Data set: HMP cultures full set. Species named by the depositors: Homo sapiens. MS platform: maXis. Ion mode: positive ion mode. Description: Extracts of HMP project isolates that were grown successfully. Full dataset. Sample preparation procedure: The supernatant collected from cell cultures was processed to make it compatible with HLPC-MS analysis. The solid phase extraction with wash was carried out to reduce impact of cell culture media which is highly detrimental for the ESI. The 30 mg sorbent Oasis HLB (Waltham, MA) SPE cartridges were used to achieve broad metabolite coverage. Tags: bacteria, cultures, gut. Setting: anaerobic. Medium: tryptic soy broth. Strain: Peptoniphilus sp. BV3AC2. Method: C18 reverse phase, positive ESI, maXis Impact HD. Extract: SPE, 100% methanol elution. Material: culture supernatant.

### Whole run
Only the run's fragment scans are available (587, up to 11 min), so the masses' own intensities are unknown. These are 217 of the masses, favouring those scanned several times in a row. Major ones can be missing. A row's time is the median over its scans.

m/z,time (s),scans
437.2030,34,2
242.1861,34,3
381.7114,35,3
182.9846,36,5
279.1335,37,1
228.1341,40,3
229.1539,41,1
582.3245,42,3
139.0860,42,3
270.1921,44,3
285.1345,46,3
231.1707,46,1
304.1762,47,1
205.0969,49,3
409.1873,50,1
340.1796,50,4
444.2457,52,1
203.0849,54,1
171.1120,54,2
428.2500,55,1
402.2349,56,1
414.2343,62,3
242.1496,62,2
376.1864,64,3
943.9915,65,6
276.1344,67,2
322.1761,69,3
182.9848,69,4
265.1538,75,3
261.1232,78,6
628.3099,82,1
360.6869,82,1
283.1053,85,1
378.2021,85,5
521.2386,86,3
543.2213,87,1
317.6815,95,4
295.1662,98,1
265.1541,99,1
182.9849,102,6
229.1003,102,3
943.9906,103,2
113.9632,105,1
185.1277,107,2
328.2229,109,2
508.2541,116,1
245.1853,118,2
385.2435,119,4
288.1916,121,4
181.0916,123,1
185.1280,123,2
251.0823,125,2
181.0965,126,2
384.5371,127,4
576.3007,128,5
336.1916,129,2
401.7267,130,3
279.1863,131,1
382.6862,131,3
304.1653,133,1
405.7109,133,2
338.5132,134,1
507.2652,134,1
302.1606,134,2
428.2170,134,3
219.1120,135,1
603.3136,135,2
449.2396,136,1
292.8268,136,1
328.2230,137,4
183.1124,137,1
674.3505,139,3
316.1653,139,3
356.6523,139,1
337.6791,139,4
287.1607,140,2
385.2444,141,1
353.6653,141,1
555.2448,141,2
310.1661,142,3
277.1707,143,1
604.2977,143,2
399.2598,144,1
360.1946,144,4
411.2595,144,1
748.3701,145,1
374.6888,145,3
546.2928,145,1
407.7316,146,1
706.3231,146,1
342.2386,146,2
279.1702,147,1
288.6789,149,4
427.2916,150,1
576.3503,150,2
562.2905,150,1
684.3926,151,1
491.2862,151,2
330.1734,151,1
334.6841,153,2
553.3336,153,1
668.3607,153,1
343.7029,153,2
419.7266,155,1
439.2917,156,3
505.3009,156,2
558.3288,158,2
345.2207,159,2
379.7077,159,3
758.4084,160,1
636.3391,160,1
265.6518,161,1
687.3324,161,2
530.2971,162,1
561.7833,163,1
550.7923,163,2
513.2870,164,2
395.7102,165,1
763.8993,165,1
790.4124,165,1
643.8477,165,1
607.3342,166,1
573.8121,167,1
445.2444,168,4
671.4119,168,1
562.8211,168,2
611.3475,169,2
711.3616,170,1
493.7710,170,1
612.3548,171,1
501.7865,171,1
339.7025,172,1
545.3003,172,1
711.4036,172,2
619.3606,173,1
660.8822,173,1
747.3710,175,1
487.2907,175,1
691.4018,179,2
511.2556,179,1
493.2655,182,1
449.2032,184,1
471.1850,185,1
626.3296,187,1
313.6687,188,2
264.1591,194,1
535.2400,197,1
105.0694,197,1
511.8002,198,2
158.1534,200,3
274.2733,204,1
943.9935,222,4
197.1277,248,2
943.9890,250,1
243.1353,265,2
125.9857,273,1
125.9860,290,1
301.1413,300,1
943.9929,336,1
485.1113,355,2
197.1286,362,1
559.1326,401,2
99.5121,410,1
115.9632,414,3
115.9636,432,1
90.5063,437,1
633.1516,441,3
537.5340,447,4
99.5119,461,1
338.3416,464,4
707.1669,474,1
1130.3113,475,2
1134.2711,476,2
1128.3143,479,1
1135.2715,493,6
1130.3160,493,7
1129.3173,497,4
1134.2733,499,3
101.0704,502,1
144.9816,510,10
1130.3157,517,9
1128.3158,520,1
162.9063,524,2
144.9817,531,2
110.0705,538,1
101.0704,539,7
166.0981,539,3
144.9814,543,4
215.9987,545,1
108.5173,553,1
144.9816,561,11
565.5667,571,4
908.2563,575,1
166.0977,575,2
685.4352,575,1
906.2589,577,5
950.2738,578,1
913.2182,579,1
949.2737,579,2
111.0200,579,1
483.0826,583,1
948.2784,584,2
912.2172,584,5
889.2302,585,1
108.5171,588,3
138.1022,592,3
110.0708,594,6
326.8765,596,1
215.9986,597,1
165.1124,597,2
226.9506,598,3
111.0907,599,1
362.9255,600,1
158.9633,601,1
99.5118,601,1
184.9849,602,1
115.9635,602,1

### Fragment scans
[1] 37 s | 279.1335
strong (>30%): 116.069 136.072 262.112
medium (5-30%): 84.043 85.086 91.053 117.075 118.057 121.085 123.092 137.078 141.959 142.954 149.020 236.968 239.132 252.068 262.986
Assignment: [M+H]+ of C14H18N2O4; a weak lead is tyrosyl-proline, NC(Cc1ccc(O)cc1)C(=O)N1CCCC1C(=O)O or something close to it. (p = 0.58). Likely class: Carboxylic acids and derivatives.
Annotated peaks:
  m/z 84.043 C4H6NO+
  m/z 91.053 C7H7+
  m/z 116.069 C5H10NO2+
  m/z 121.085 C5H13O3+
  m/z 123.092 C7H11N2+
Candidates for C14H18N2O4 [M+H]+, with the chance of each:
  tyrosyl-proline, NC(Cc1ccc(O)cc1)C(=O)N1CCCC1C(=O)O, p=0.43
  other, p=0.57

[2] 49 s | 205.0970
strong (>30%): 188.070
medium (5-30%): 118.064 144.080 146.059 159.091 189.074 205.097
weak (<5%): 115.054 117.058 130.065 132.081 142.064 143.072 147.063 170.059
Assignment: [M+H]+, C11H12N2O2, NC(Cc1c[nH]c2ccccc12)C(=O)O, Tryptophan [level 2] Could also be O=C(O)CNCc1c[nH]c2ccccc12.
Annotated peaks:
  m/z 115.054 C9H7+ (C2H6N2O2 lost)
  m/z 118.064 C8H8N+ (C3H5NO2 lost)
  m/z 130.065 C9H8N+ (C2H5NO2 lost)
  m/z 132.081 C9H10N+ (C2H3NO2 lost)
  m/z 142.064 C10H8N+ (CH5NO2 lost)
  m/z 144.080 C10H10N+ (CH3NO2 lost)
  m/z 146.059 C9H8NO+ (C2H5NO lost)
  m/z 159.091 C10H11N2+ (CH2O2 lost)
  m/z 170.059 C11H8NO+ (H2O + NH3 lost)
  m/z 188.070 C11H10NO2+ (NH3 lost)
  m/z 205.097 C11H13N2O2+ (precursor)

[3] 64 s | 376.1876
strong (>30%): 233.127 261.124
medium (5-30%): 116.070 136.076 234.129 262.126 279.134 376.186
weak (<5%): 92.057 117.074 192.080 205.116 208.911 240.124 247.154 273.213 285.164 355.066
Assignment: Likely Pro-Tyr-Pro, O=C(NC(Cc1ccc(O)cc1)C(=O)N1CCCC1C(=O)O)C1CCCN1 or a close isomer (C19H25N3O5, [M+H]+). (p = 0.72).
Annotated peaks:
  m/z 116.070 C5H10NO2+
  m/z 136.076 C8H10NO+
  m/z 233.127 C13H17N2O2+
  m/z 261.124 C14H17N2O3+
  m/z 279.134 C14H19N2O4+ (C5H7NO lost)
  m/z 376.186 C19H26N3O5+ (precursor)

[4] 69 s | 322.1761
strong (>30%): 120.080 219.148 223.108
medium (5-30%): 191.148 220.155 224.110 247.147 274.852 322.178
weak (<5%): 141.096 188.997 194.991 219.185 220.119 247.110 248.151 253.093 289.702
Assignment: Likely Val-Phe-Gly, CC(C)C(N)C(=O)NC(Cc1ccccc1)C(=O)NCC(=O)O or a close isomer (C16H23N3O4, [M+H]+). (p = 0.77).
Annotated peaks:
  m/z 120.080 C8H10N+
  m/z 219.148 C13H19N2O+
  m/z 223.108 C11H15N2O3+ (C5H9NO lost)
  m/z 322.178 C16H24N3O4+ (precursor)

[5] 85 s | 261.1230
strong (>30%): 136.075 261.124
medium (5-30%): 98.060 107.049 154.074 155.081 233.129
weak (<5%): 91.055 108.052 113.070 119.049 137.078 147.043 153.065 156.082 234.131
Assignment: Level 3: C14H16N2O3 | [M+H]+ | cyclo(tyrosyl-prolyl) or isomer | O=C1C(Cc2ccc(O)cc2)N=C(O)C2CCCN12. Compound class: Organic acids and derivatives / Carboxylic acids and derivatives.
Annotated peaks:
  m/z 91.055 C7H7+
  m/z 98.060 C5H8NO+
  m/z 107.049 C7H7O+
  m/z 113.070 C5H9N2O+
  m/z 119.049 C8H7O+
  m/z 136.075 C8H10NO+
  m/z 147.043 C9H7O2+
  m/z 153.065 C7H9N2O2+
  m/z 154.074 C7H10N2O2+•
  m/z 155.081 C7H11N2O2+
  m/z 233.129 C13H17N2O2+ (CO lost)
  m/z 261.124 C14H17N2O3+ (precursor)

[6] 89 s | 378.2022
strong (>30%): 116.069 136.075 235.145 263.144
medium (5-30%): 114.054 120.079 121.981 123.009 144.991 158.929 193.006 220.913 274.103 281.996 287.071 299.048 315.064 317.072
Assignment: C19H28N3O5+; most likely C19H27N3O5 as [M+H]+. No structure assigned. (p = 0.83). Likely class: Carboxylic acids and derivatives.
Annotated peaks:
  m/z 114.054 C5H8NO2+
  m/z 116.069 C5H10NO2+
  m/z 136.075 C8H10NO+
  m/z 235.145 C13H19N2O2+
Candidates for C19H27N3O5 [M+H]+, with the chance of each:
  Val-Tyr-Pro, CC(C)C(N)C(=O)NC(Cc1ccc(O)cc1)C(=O)N1CCCC1C(=O)O, p=0.21
  Tyr-Val-Pro, CC(C)C(NC(=O)C(N)Cc1ccc(O)cc1)C(=O)N1CCCC1C(=O)O, p=0.16
  other, p=0.63

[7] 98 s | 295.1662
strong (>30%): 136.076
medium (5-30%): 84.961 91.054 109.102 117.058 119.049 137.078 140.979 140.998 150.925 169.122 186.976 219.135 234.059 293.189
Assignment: [M+H]+ of C15H22N2O4: H-Tyr-Leu-OH, CC(C)CC(NC(=O)C(N)Cc1ccc(O)cc1)C(=O)O, or an isomer much like it. (p = 0.91). Likely class: Carboxylic acids and derivatives.
Annotated peaks:
  m/z 91.054 C7H7+
  m/z 109.102 C8H13+
  m/z 119.049 C8H7O+
  m/z 136.076 C8H10NO+
  m/z 169.122 C10H17O2+
  m/z 219.135 C9H19N2O4+ (C6H4 lost)
Candidates for C15H22N2O4 [M+H]+, with the chance of each:
  H-Tyr-Leu-OH, CC(C)CC(NC(=O)C(N)Cc1ccc(O)cc1)C(=O)O, p=0.39
  H-Tyr-Ile-OH, CCC(C)C(NC(=O)C(N)Cc1ccc(O)cc1)C(=O)O, p=0.09
  other, p=0.52

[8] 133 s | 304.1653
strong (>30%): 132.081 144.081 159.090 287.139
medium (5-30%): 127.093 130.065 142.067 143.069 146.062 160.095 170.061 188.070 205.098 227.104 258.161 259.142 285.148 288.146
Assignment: [M+H]+ of C16H21N3O3; a weak lead is tryptophylvaline, CC(C)C(NC(=O)C(N)Cc1c[nH]c2ccccc12)C(=O)O or something close to it. (p = 0.54). Likely class: Carboxylic acids and derivatives.
Annotated peaks:
  m/z 130.065 C9H8N+
  m/z 132.081 C9H10N+
  m/z 143.069 C7H11O3+
  m/z 144.081 C10H10N+
  m/z 159.090 C10H11N2+
  m/z 188.070 C11H10NO2+
  m/z 205.098 C11H13N2O2+ (C5H9NO lost)
  m/z 227.104 C13H13N3O+•
  m/z 258.161 C15H20N3O+ (CH2O2 lost)
  m/z 259.142 C15H19N2O2+ (CH3NO lost)
  m/z 287.139 C16H19N2O3+ (NH3 lost)

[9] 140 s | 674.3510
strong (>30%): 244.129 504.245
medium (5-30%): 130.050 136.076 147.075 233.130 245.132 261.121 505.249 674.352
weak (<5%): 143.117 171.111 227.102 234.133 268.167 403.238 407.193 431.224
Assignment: [M+H]+ of C32H47N7O9; a weak lead is CC(N)C(=O)NC(C(=O)N1CCCC1C(=O)NC(Cc1ccc(O)cc1)C(=O)N1CCCC1C(=O)NC(CCC(N)=O)C(=O)O)C(C)C or something close to it. (p = 0.51).
Annotated peaks:
  m/z 130.050 C5H8NO3+
  m/z 136.076 C8H10NO+
  m/z 143.117 C7H15N2O+
  m/z 233.130 C13H17N2O2+
  m/z 674.352 C32H48N7O9+ (precursor)

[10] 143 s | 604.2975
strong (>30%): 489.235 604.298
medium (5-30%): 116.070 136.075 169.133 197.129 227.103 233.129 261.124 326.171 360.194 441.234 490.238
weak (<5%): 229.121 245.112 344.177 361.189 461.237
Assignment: Likely beta-casochemotide-1, CC(C)C(NC(=O)C1CCCN1C(=O)C(N)Cc1ccc(O)cc1)C(=O)NC(CCC(=O)O)C(=O)N1CCCC1C(=O)O or a close isomer (C29H41N5O9, [M+H]+). (p = 0.77). Likely class: Polypeptides.
Annotated peaks:
  m/z 116.070 C5H10NO2+
  m/z 136.075 C8H10NO+
  m/z 169.133 C9H17N2O+
  m/z 197.129 C10H17N2O2+
  m/z 227.103 C10H15N2O4+
  m/z 229.121 C15H17O2+
  m/z 233.129 C13H17N2O2+
  m/z 245.112 C10H17N2O5+
  m/z 326.171 C15H24N3O5+
  m/z 344.177 C10H26N5O8+
  m/z 461.237 C23H33N4O6+
  m/z 489.235 C24H33N4O7+
  m/z 604.298 C29H42N5O9+ (precursor)

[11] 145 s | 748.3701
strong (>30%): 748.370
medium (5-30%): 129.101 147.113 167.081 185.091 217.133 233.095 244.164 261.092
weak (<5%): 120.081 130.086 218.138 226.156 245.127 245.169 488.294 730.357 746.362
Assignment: Likely CSCCC(NC(=O)C(N)CCC(=O)O)C(=O)N1CCCC1C(=O)NC(Cc1ccccc1)C(=O)N1CCCC1C(=O)NC(CCCCN)C(=O)O or a close isomer (C35H53N7O9S, [M+H]+). (p = 0.74). Likely class: Polypeptides.
Annotated peaks:
  m/z 120.081 C8H10N+
  m/z 130.086 C6H12NO2+
  m/z 147.113 C6H15N2O2+
  m/z 167.081 C8H11N2O2+
  m/z 185.091 C8H13N2O3+
  m/z 217.133 C13H17N2O+
  m/z 244.164 C11H22N3O3+
  m/z 245.127 C14H17N2O2+
  m/z 730.357 C35H52N7O8S+ (H2O lost)
  m/z 748.370 C35H54N7O9S+ (precursor)

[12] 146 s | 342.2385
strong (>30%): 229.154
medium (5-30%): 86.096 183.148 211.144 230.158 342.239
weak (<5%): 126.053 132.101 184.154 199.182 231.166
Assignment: C17H31N3O4, seen as [M+H]+. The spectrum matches diprotin A, CCC(C)C(N)C(=O)N1CCCC1C(=O)NC(C(=O)O)C(C)CC (MSI level 2). Stereochemistry is not determined. (Organic acids and derivatives > Carboxylic acids and derivatives).
Annotated peaks:
  m/z 86.096 C5H12N+
  m/z 132.101 C6H14NO2+
  m/z 183.148 C10H19N2O+
  m/z 211.144 C11H19N2O2+
  m/z 229.154 C11H21N2O3+
  m/z 342.239 C17H32N3O4+ (precursor)

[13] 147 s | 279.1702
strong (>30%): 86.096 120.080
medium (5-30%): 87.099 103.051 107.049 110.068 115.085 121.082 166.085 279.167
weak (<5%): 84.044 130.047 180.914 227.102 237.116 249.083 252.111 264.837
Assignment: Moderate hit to H-Leu-Phe-OH, CC(C)CC(N)C(=O)NC(Cc1ccccc1)C(=O)O; C15H22N2O3 as [M+H]+. The formula is firmer than the structure. Belongs to Carboxylic acids and derivatives.
Annotated peaks:
  m/z 86.096 C5H12N+
  m/z 103.051 C3H7N2O2+
  m/z 120.080 C8H10N+
  m/z 166.085 C9H12NO2+
  m/z 279.167 C15H23N2O3+ (precursor)

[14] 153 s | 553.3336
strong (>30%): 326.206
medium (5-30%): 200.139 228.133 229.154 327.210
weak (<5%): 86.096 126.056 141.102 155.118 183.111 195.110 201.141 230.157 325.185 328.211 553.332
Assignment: [M+H]+ of C26H44N6O7; a weak lead is CCC(C)C(NC(=O)C(N)CC(N)=O)C(=O)N1CCCC1C(=O)N1CCCC1C(=O)NC(CC(C)C)C(=O)O or something close to it. (p = 0.52). Likely class: Polypeptides.
Annotated peaks:
  m/z 155.118 C8H15N2O+
  m/z 200.139 C9H18N3O2+
  m/z 228.133 C10H18N3O3+
  m/z 229.154 C11H21N2O3+
  m/z 325.185 C15H25N4O4+
  m/z 326.206 C16H28N3O4+
  m/z 553.332 C26H45N6O7+ (precursor)

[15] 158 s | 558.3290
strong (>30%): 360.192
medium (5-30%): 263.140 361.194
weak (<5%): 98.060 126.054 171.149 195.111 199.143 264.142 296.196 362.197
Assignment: Likely CC(C)C(N)C(=O)NC(C(=O)N1CCCC1C(=O)N1CCCC1C(=O)NC(Cc1ccccc1)C(=O)O)C(C)C or a close isomer (C29H43N5O6, [M+H]+). (p = 0.78).
Annotated peaks:
  m/z 263.140 C14H19N2O3+
  m/z 360.192 C19H26N3O4+

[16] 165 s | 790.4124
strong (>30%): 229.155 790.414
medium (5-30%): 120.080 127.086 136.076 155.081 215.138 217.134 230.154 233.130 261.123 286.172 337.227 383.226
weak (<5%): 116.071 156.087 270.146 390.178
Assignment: Likely CCC(C)C(NC(=O)C1CCCN1C(=O)CNC(=O)C1CCCN1C(=O)C(Cc1ccccc1)NC(=O)C1CCCN1C(=O)C(N)Cc1ccc(O)cc1)C(=O)O or a close isomer (C41H55N7O9, [M+H]+). (p = 0.71).
Annotated peaks:
  m/z 116.071 C5H10NO2+
  m/z 120.080 C8H10N+
  m/z 127.086 C6H11N2O+
  m/z 136.076 C8H10NO+
  m/z 155.081 C7H11N2O2+
  m/z 156.087 C5H10N5O+
  m/z 215.138 C10H19N2O3+
  m/z 217.134 C13H17N2O+
  m/z 229.155 C11H21N2O3+
  m/z 230.154 C15H20NO+
  m/z 261.123 C14H17N2O3+
  m/z 286.172 C8H24N5O6+
  m/z 337.227 C22H29N2O+
  m/z 790.414 C41H56N7O9+ (precursor)

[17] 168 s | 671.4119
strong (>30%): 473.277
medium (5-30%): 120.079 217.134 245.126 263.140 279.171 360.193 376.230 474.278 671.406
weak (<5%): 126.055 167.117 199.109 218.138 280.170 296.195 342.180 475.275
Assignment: [M+H]+ of C35H54N6O7; a weak lead is CC(C)CC(NC(=O)C(Cc1ccccc1)NC(=O)C1CCCN1C(=O)C1CCCN1C(=O)C(NC(=O)C(N)C(C)C)C(C)C)C(=O)O or something close to it. (p = 0.56). Likely class: Polypeptides.
Annotated peaks:
  m/z 126.055 C6H8NO2+
  m/z 217.134 C13H17N2O+
  m/z 279.171 C15H23N2O3+
  m/z 376.230 C18H34NO7+
  m/z 473.277 C25H37N4O5+
  m/z 671.406 C35H55N6O7+ (precursor)

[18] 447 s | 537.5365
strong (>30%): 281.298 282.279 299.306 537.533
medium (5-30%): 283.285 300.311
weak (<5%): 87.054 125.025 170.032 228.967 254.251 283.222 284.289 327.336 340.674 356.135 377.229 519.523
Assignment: [M+H]+ of C34H68N2O2; a weak lead is N-[2-(hexadecanoylamino)ethyl]hexadecanamide, CCCCCCCCCCCCCCCC(=O)NCCNC(=O)CCCCCCCCCCCCCCC or something close to it. (p = 0.65). Likely class: Fatty Acyls.
Annotated peaks:
  m/z 282.279 C18H36NO+
  m/z 299.306 C18H39N2O+
  m/z 537.533 C34H69N2O2+ (precursor)

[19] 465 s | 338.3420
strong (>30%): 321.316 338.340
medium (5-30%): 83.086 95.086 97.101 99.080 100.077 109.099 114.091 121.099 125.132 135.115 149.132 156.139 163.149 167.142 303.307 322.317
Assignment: C22H44NO+; most likely C22H43NO as [M+H]+. No structure assigned. (p = 0.95). Likely class: Fatty Acyls.
Annotated peaks:
  m/z 83.086 C6H11+
  m/z 95.086 C7H11+
  m/z 97.101 C7H13+
  m/z 99.080 C6H11O+
  m/z 114.091 C6H12NO+
  m/z 125.132 C9H17+
  m/z 149.132 C11H17+
  m/z 156.139 C9H18NO+
  m/z 163.149 C12H19+
  m/z 167.142 C11H19O+
  m/z 321.316 C22H41O+ (NH3 lost)
  m/z 338.340 C22H44NO+ (precursor)

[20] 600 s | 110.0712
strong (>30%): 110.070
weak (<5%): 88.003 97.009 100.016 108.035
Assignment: C5H8N3+; most likely C5H7N3 as [M+H]+. No structure assigned.

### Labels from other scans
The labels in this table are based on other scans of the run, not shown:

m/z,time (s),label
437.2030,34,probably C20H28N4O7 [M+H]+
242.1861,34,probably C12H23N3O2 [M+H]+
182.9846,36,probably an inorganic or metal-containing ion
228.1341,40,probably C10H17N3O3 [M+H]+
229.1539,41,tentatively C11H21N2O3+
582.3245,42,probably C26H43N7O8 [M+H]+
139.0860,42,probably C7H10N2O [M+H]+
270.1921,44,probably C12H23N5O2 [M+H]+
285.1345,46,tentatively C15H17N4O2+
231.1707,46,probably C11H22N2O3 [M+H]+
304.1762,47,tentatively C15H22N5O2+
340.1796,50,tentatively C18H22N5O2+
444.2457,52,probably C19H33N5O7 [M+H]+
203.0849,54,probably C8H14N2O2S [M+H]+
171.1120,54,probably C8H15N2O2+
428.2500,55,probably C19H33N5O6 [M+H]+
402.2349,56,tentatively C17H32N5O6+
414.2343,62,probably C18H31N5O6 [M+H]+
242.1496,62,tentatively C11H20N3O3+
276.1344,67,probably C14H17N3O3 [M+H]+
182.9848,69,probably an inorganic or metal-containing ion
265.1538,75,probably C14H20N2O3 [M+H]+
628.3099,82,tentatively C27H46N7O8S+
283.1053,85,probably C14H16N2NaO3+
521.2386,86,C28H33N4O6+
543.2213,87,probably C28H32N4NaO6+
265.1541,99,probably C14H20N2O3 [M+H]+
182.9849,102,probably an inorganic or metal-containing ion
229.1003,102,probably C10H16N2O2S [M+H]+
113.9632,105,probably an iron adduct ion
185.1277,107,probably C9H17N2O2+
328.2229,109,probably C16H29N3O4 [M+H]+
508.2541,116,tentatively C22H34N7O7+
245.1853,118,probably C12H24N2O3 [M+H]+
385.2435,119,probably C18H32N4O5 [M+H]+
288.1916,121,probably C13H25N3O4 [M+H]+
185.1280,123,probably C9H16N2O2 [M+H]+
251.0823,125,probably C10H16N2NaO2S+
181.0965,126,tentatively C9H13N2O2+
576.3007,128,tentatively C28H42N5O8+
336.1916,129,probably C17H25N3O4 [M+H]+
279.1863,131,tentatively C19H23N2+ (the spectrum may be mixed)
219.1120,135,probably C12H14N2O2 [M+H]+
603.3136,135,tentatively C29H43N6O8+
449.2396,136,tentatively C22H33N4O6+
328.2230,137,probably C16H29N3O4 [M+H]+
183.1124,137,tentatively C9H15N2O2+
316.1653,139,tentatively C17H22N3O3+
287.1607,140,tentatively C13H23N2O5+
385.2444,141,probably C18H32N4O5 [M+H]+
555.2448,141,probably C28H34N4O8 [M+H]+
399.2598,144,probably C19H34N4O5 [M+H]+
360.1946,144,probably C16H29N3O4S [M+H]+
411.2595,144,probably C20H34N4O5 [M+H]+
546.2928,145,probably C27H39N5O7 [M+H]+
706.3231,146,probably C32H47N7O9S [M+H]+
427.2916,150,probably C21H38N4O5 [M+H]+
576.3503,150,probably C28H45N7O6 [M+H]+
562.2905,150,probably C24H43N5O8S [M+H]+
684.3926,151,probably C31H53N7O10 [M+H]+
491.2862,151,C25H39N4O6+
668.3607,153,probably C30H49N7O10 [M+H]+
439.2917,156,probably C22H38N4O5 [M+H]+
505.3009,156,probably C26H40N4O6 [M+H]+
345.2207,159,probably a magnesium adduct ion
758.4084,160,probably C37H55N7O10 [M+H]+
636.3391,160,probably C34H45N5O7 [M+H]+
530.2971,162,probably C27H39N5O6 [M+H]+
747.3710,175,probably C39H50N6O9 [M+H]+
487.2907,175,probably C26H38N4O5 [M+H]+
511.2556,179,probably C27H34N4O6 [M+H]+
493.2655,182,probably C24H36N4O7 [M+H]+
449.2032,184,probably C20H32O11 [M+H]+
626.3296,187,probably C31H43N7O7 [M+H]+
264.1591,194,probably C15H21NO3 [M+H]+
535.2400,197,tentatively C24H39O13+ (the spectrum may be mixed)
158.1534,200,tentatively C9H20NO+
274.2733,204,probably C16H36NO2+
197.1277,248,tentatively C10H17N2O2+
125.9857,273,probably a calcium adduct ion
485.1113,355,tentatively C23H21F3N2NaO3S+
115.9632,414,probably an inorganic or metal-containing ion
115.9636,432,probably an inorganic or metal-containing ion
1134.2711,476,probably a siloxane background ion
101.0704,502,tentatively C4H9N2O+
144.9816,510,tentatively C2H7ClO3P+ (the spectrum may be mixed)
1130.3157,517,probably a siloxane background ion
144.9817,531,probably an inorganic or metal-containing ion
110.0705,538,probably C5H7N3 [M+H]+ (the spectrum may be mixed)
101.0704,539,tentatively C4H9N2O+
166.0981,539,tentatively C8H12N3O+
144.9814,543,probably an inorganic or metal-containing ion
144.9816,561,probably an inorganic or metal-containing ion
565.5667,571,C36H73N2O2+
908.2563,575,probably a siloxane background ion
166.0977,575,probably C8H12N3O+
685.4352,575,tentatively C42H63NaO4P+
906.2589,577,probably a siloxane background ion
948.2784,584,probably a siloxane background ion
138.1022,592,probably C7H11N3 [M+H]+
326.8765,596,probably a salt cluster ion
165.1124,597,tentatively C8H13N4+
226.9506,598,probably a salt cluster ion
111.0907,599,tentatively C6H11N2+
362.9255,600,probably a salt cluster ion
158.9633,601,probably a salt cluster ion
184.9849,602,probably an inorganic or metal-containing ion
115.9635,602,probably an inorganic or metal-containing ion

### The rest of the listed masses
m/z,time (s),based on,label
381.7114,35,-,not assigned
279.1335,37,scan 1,"tentatively tyrosyl-proline or an isomer, C14H18N2O4 [M+H]+"
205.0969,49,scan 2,"putatively Tryptophan or an isomer, C11H12N2O2 [M+H]+"
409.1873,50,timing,probably [2M+H]+ of the molecule that gives 205.0969 (putatively Tryptophan or an isomer)
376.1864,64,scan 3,"likely Pro-Tyr-Pro or an isomer, C19H25N3O5 [M+H]+"
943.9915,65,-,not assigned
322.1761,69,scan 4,"likely Val-Phe-Gly or an isomer, C16H23N3O4 [M+H]+"
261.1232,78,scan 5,"tentatively cyclo(tyrosyl-prolyl) or an isomer, C14H16N2O3 [M+H]+"
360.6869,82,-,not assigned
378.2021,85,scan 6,probably C19H27N3O5 [M+H]+
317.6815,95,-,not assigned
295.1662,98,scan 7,"H-Tyr-Leu-OH or an isomer, C15H22N2O4 [M+H]+"
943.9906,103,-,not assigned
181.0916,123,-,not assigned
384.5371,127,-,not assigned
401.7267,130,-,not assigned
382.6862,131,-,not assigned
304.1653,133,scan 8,"tentatively tryptophylvaline or an isomer, C16H21N3O3 [M+H]+"
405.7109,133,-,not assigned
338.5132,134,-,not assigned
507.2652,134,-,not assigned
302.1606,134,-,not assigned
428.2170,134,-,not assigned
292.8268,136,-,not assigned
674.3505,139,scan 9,"tentatively CC(N)C(=O)NC(C(=O)N1CCCC1C(=O)NC(Cc1ccc(O)cc1)C(=O)N1CCCC1C(=O)NC(CCC(N)=O)C(=O)O)C(C)C or an isomer, C32H47N7O9 [M+H]+"
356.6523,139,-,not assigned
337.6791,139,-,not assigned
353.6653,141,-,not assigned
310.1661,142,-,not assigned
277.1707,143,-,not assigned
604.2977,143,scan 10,"likely beta-casochemotide-1 or an isomer, C29H41N5O9 [M+H]+"
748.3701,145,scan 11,"likely CSCCC(NC(=O)C(N)CCC(=O)O)C(=O)N1CCCC1C(=O)NC(Cc1ccccc1)C(=O)N1CCCC1C(=O)NC(CCCCN)C(=O)O or an isomer, C35H53N7O9S [M+H]+"
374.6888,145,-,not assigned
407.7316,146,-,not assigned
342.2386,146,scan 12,"putatively diprotin A or an isomer, C17H31N3O4 [M+H]+"
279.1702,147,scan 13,"tentatively H-Leu-Phe-OH or an isomer, C15H22N2O3 [M+H]+"
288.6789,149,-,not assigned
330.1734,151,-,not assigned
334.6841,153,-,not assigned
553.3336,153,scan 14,"tentatively CCC(C)C(NC(=O)C(N)CC(N)=O)C(=O)N1CCCC1C(=O)N1CCCC1C(=O)NC(CC(C)C)C(=O)O or an isomer, C26H44N6O7 [M+H]+"
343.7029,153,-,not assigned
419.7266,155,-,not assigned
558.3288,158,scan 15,"likely CC(C)C(N)C(=O)NC(C(=O)N1CCCC1C(=O)N1CCCC1C(=O)NC(Cc1ccccc1)C(=O)O)C(C)C or an isomer, C29H43N5O6 [M+H]+"
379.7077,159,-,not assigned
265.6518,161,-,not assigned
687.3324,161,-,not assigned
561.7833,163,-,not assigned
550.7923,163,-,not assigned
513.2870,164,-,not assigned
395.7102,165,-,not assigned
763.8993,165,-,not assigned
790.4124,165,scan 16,"likely CCC(C)C(NC(=O)C1CCCN1C(=O)CNC(=O)C1CCCN1C(=O)C(Cc1ccccc1)NC(=O)C1CCCN1C(=O)C(N)Cc1ccc(O)cc1)C(=O)O or an isomer, C41H55N7O9 [M+H]+"
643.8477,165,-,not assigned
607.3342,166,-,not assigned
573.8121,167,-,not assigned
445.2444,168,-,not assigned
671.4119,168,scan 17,"tentatively CC(C)CC(NC(=O)C(Cc1ccccc1)NC(=O)C1CCCN1C(=O)C1CCCN1C(=O)C(NC(=O)C(N)C(C)C)C(C)C)C(=O)O or an isomer, C35H54N6O7 [M+H]+"
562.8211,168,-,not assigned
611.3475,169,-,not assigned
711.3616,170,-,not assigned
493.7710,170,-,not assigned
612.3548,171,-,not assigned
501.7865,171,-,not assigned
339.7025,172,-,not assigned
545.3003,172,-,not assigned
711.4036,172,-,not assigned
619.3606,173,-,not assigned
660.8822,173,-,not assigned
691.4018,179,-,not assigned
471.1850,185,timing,probably [M+Na]+ of the molecule that gives 449.2032 (C20H32O11)
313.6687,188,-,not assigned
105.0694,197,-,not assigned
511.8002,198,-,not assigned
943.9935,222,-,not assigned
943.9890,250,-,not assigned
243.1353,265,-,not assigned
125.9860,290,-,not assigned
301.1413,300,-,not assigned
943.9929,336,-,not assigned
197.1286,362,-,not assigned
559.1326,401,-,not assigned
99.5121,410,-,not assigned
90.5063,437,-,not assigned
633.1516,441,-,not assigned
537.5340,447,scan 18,"tentatively N-[2-(hexadecanoylamino)ethyl]hexadecanamide or an isomer, C34H68N2O2 [M+H]+, usually a lab contaminant"
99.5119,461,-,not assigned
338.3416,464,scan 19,probably C22H43NO [M+H]+
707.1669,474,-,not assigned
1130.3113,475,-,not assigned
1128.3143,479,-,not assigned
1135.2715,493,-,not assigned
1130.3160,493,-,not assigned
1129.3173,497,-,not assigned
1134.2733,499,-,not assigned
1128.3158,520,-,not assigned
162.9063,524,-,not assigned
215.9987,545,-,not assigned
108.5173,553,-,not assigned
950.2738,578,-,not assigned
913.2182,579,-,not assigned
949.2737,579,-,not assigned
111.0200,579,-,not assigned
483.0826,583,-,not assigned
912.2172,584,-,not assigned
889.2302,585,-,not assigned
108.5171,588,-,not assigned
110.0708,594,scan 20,probably C5H7N3 [M+H]+
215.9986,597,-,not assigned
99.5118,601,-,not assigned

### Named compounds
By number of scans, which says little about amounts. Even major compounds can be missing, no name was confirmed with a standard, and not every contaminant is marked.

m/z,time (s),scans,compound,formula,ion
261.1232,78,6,tentatively cyclo(tyrosyl-prolyl) or an isomer,C14H16N2O3,[M+H]+
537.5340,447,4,"tentatively N-[2-(hexadecanoylamino)ethyl]hexadecanamide or an isomer, usually a lab contaminant",C34H68N2O2,[M+H]+
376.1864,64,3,likely Pro-Tyr-Pro or an isomer,C19H25N3O5,[M+H]+
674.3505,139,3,tentatively CC(N)C(=O)NC(C(=O)N1CCCC1C(=O)NC(Cc1ccc(O)cc1)C(=O)N1CCCC1C(=O)NC(CCC(N)=O)C(=O)O)C(C)C or an isomer,C32H47N7O9,[M+H]+
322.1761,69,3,likely Val-Phe-Gly or an isomer,C16H23N3O4,[M+H]+
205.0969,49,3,putatively Tryptophan or an isomer,C11H12N2O2,[M+H]+
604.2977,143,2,likely beta-casochemotide-1 or an isomer,C29H41N5O9,[M+H]+
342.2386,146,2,putatively diprotin A or an isomer,C17H31N3O4,[M+H]+
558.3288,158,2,likely CC(C)C(N)C(=O)NC(C(=O)N1CCCC1C(=O)N1CCCC1C(=O)NC(Cc1ccccc1)C(=O)O)C(C)C or an isomer,C29H43N5O6,[M+H]+
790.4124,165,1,likely CCC(C)C(NC(=O)C1CCCN1C(=O)CNC(=O)C1CCCN1C(=O)C(Cc1ccccc1)NC(=O)C1CCCN1C(=O)C(N)Cc1ccc(O)cc1)C(=O)O or an isomer,C41H55N7O9,[M+H]+
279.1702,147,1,tentatively H-Leu-Phe-OH or an isomer,C15H22N2O3,[M+H]+
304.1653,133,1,tentatively tryptophylvaline or an isomer,C16H21N3O3,[M+H]+
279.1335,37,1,tentatively tyrosyl-proline or an isomer,C14H18N2O4,[M+H]+
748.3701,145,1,likely CSCCC(NC(=O)C(N)CCC(=O)O)C(=O)N1CCCC1C(=O)NC(Cc1ccccc1)C(=O)N1CCCC1C(=O)NC(CCCCN)C(=O)O or an isomer,C35H53N7O9S,[M+H]+
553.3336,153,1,tentatively CCC(C)C(NC(=O)C(N)CC(N)=O)C(=O)N1CCCC1C(=O)N1CCCC1C(=O)NC(CC(C)C)C(=O)O or an isomer,C26H44N6O7,[M+H]+
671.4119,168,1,tentatively CC(C)CC(NC(=O)C(Cc1ccccc1)NC(=O)C1CCCN1C(=O)C1CCCN1C(=O)C(NC(=O)C(N)C(C)C)C(C)C)C(=O)O or an isomer,C35H54N6O7,[M+H]+
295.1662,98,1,H-Tyr-Leu-OH or an isomer,C15H22N2O4,[M+H]+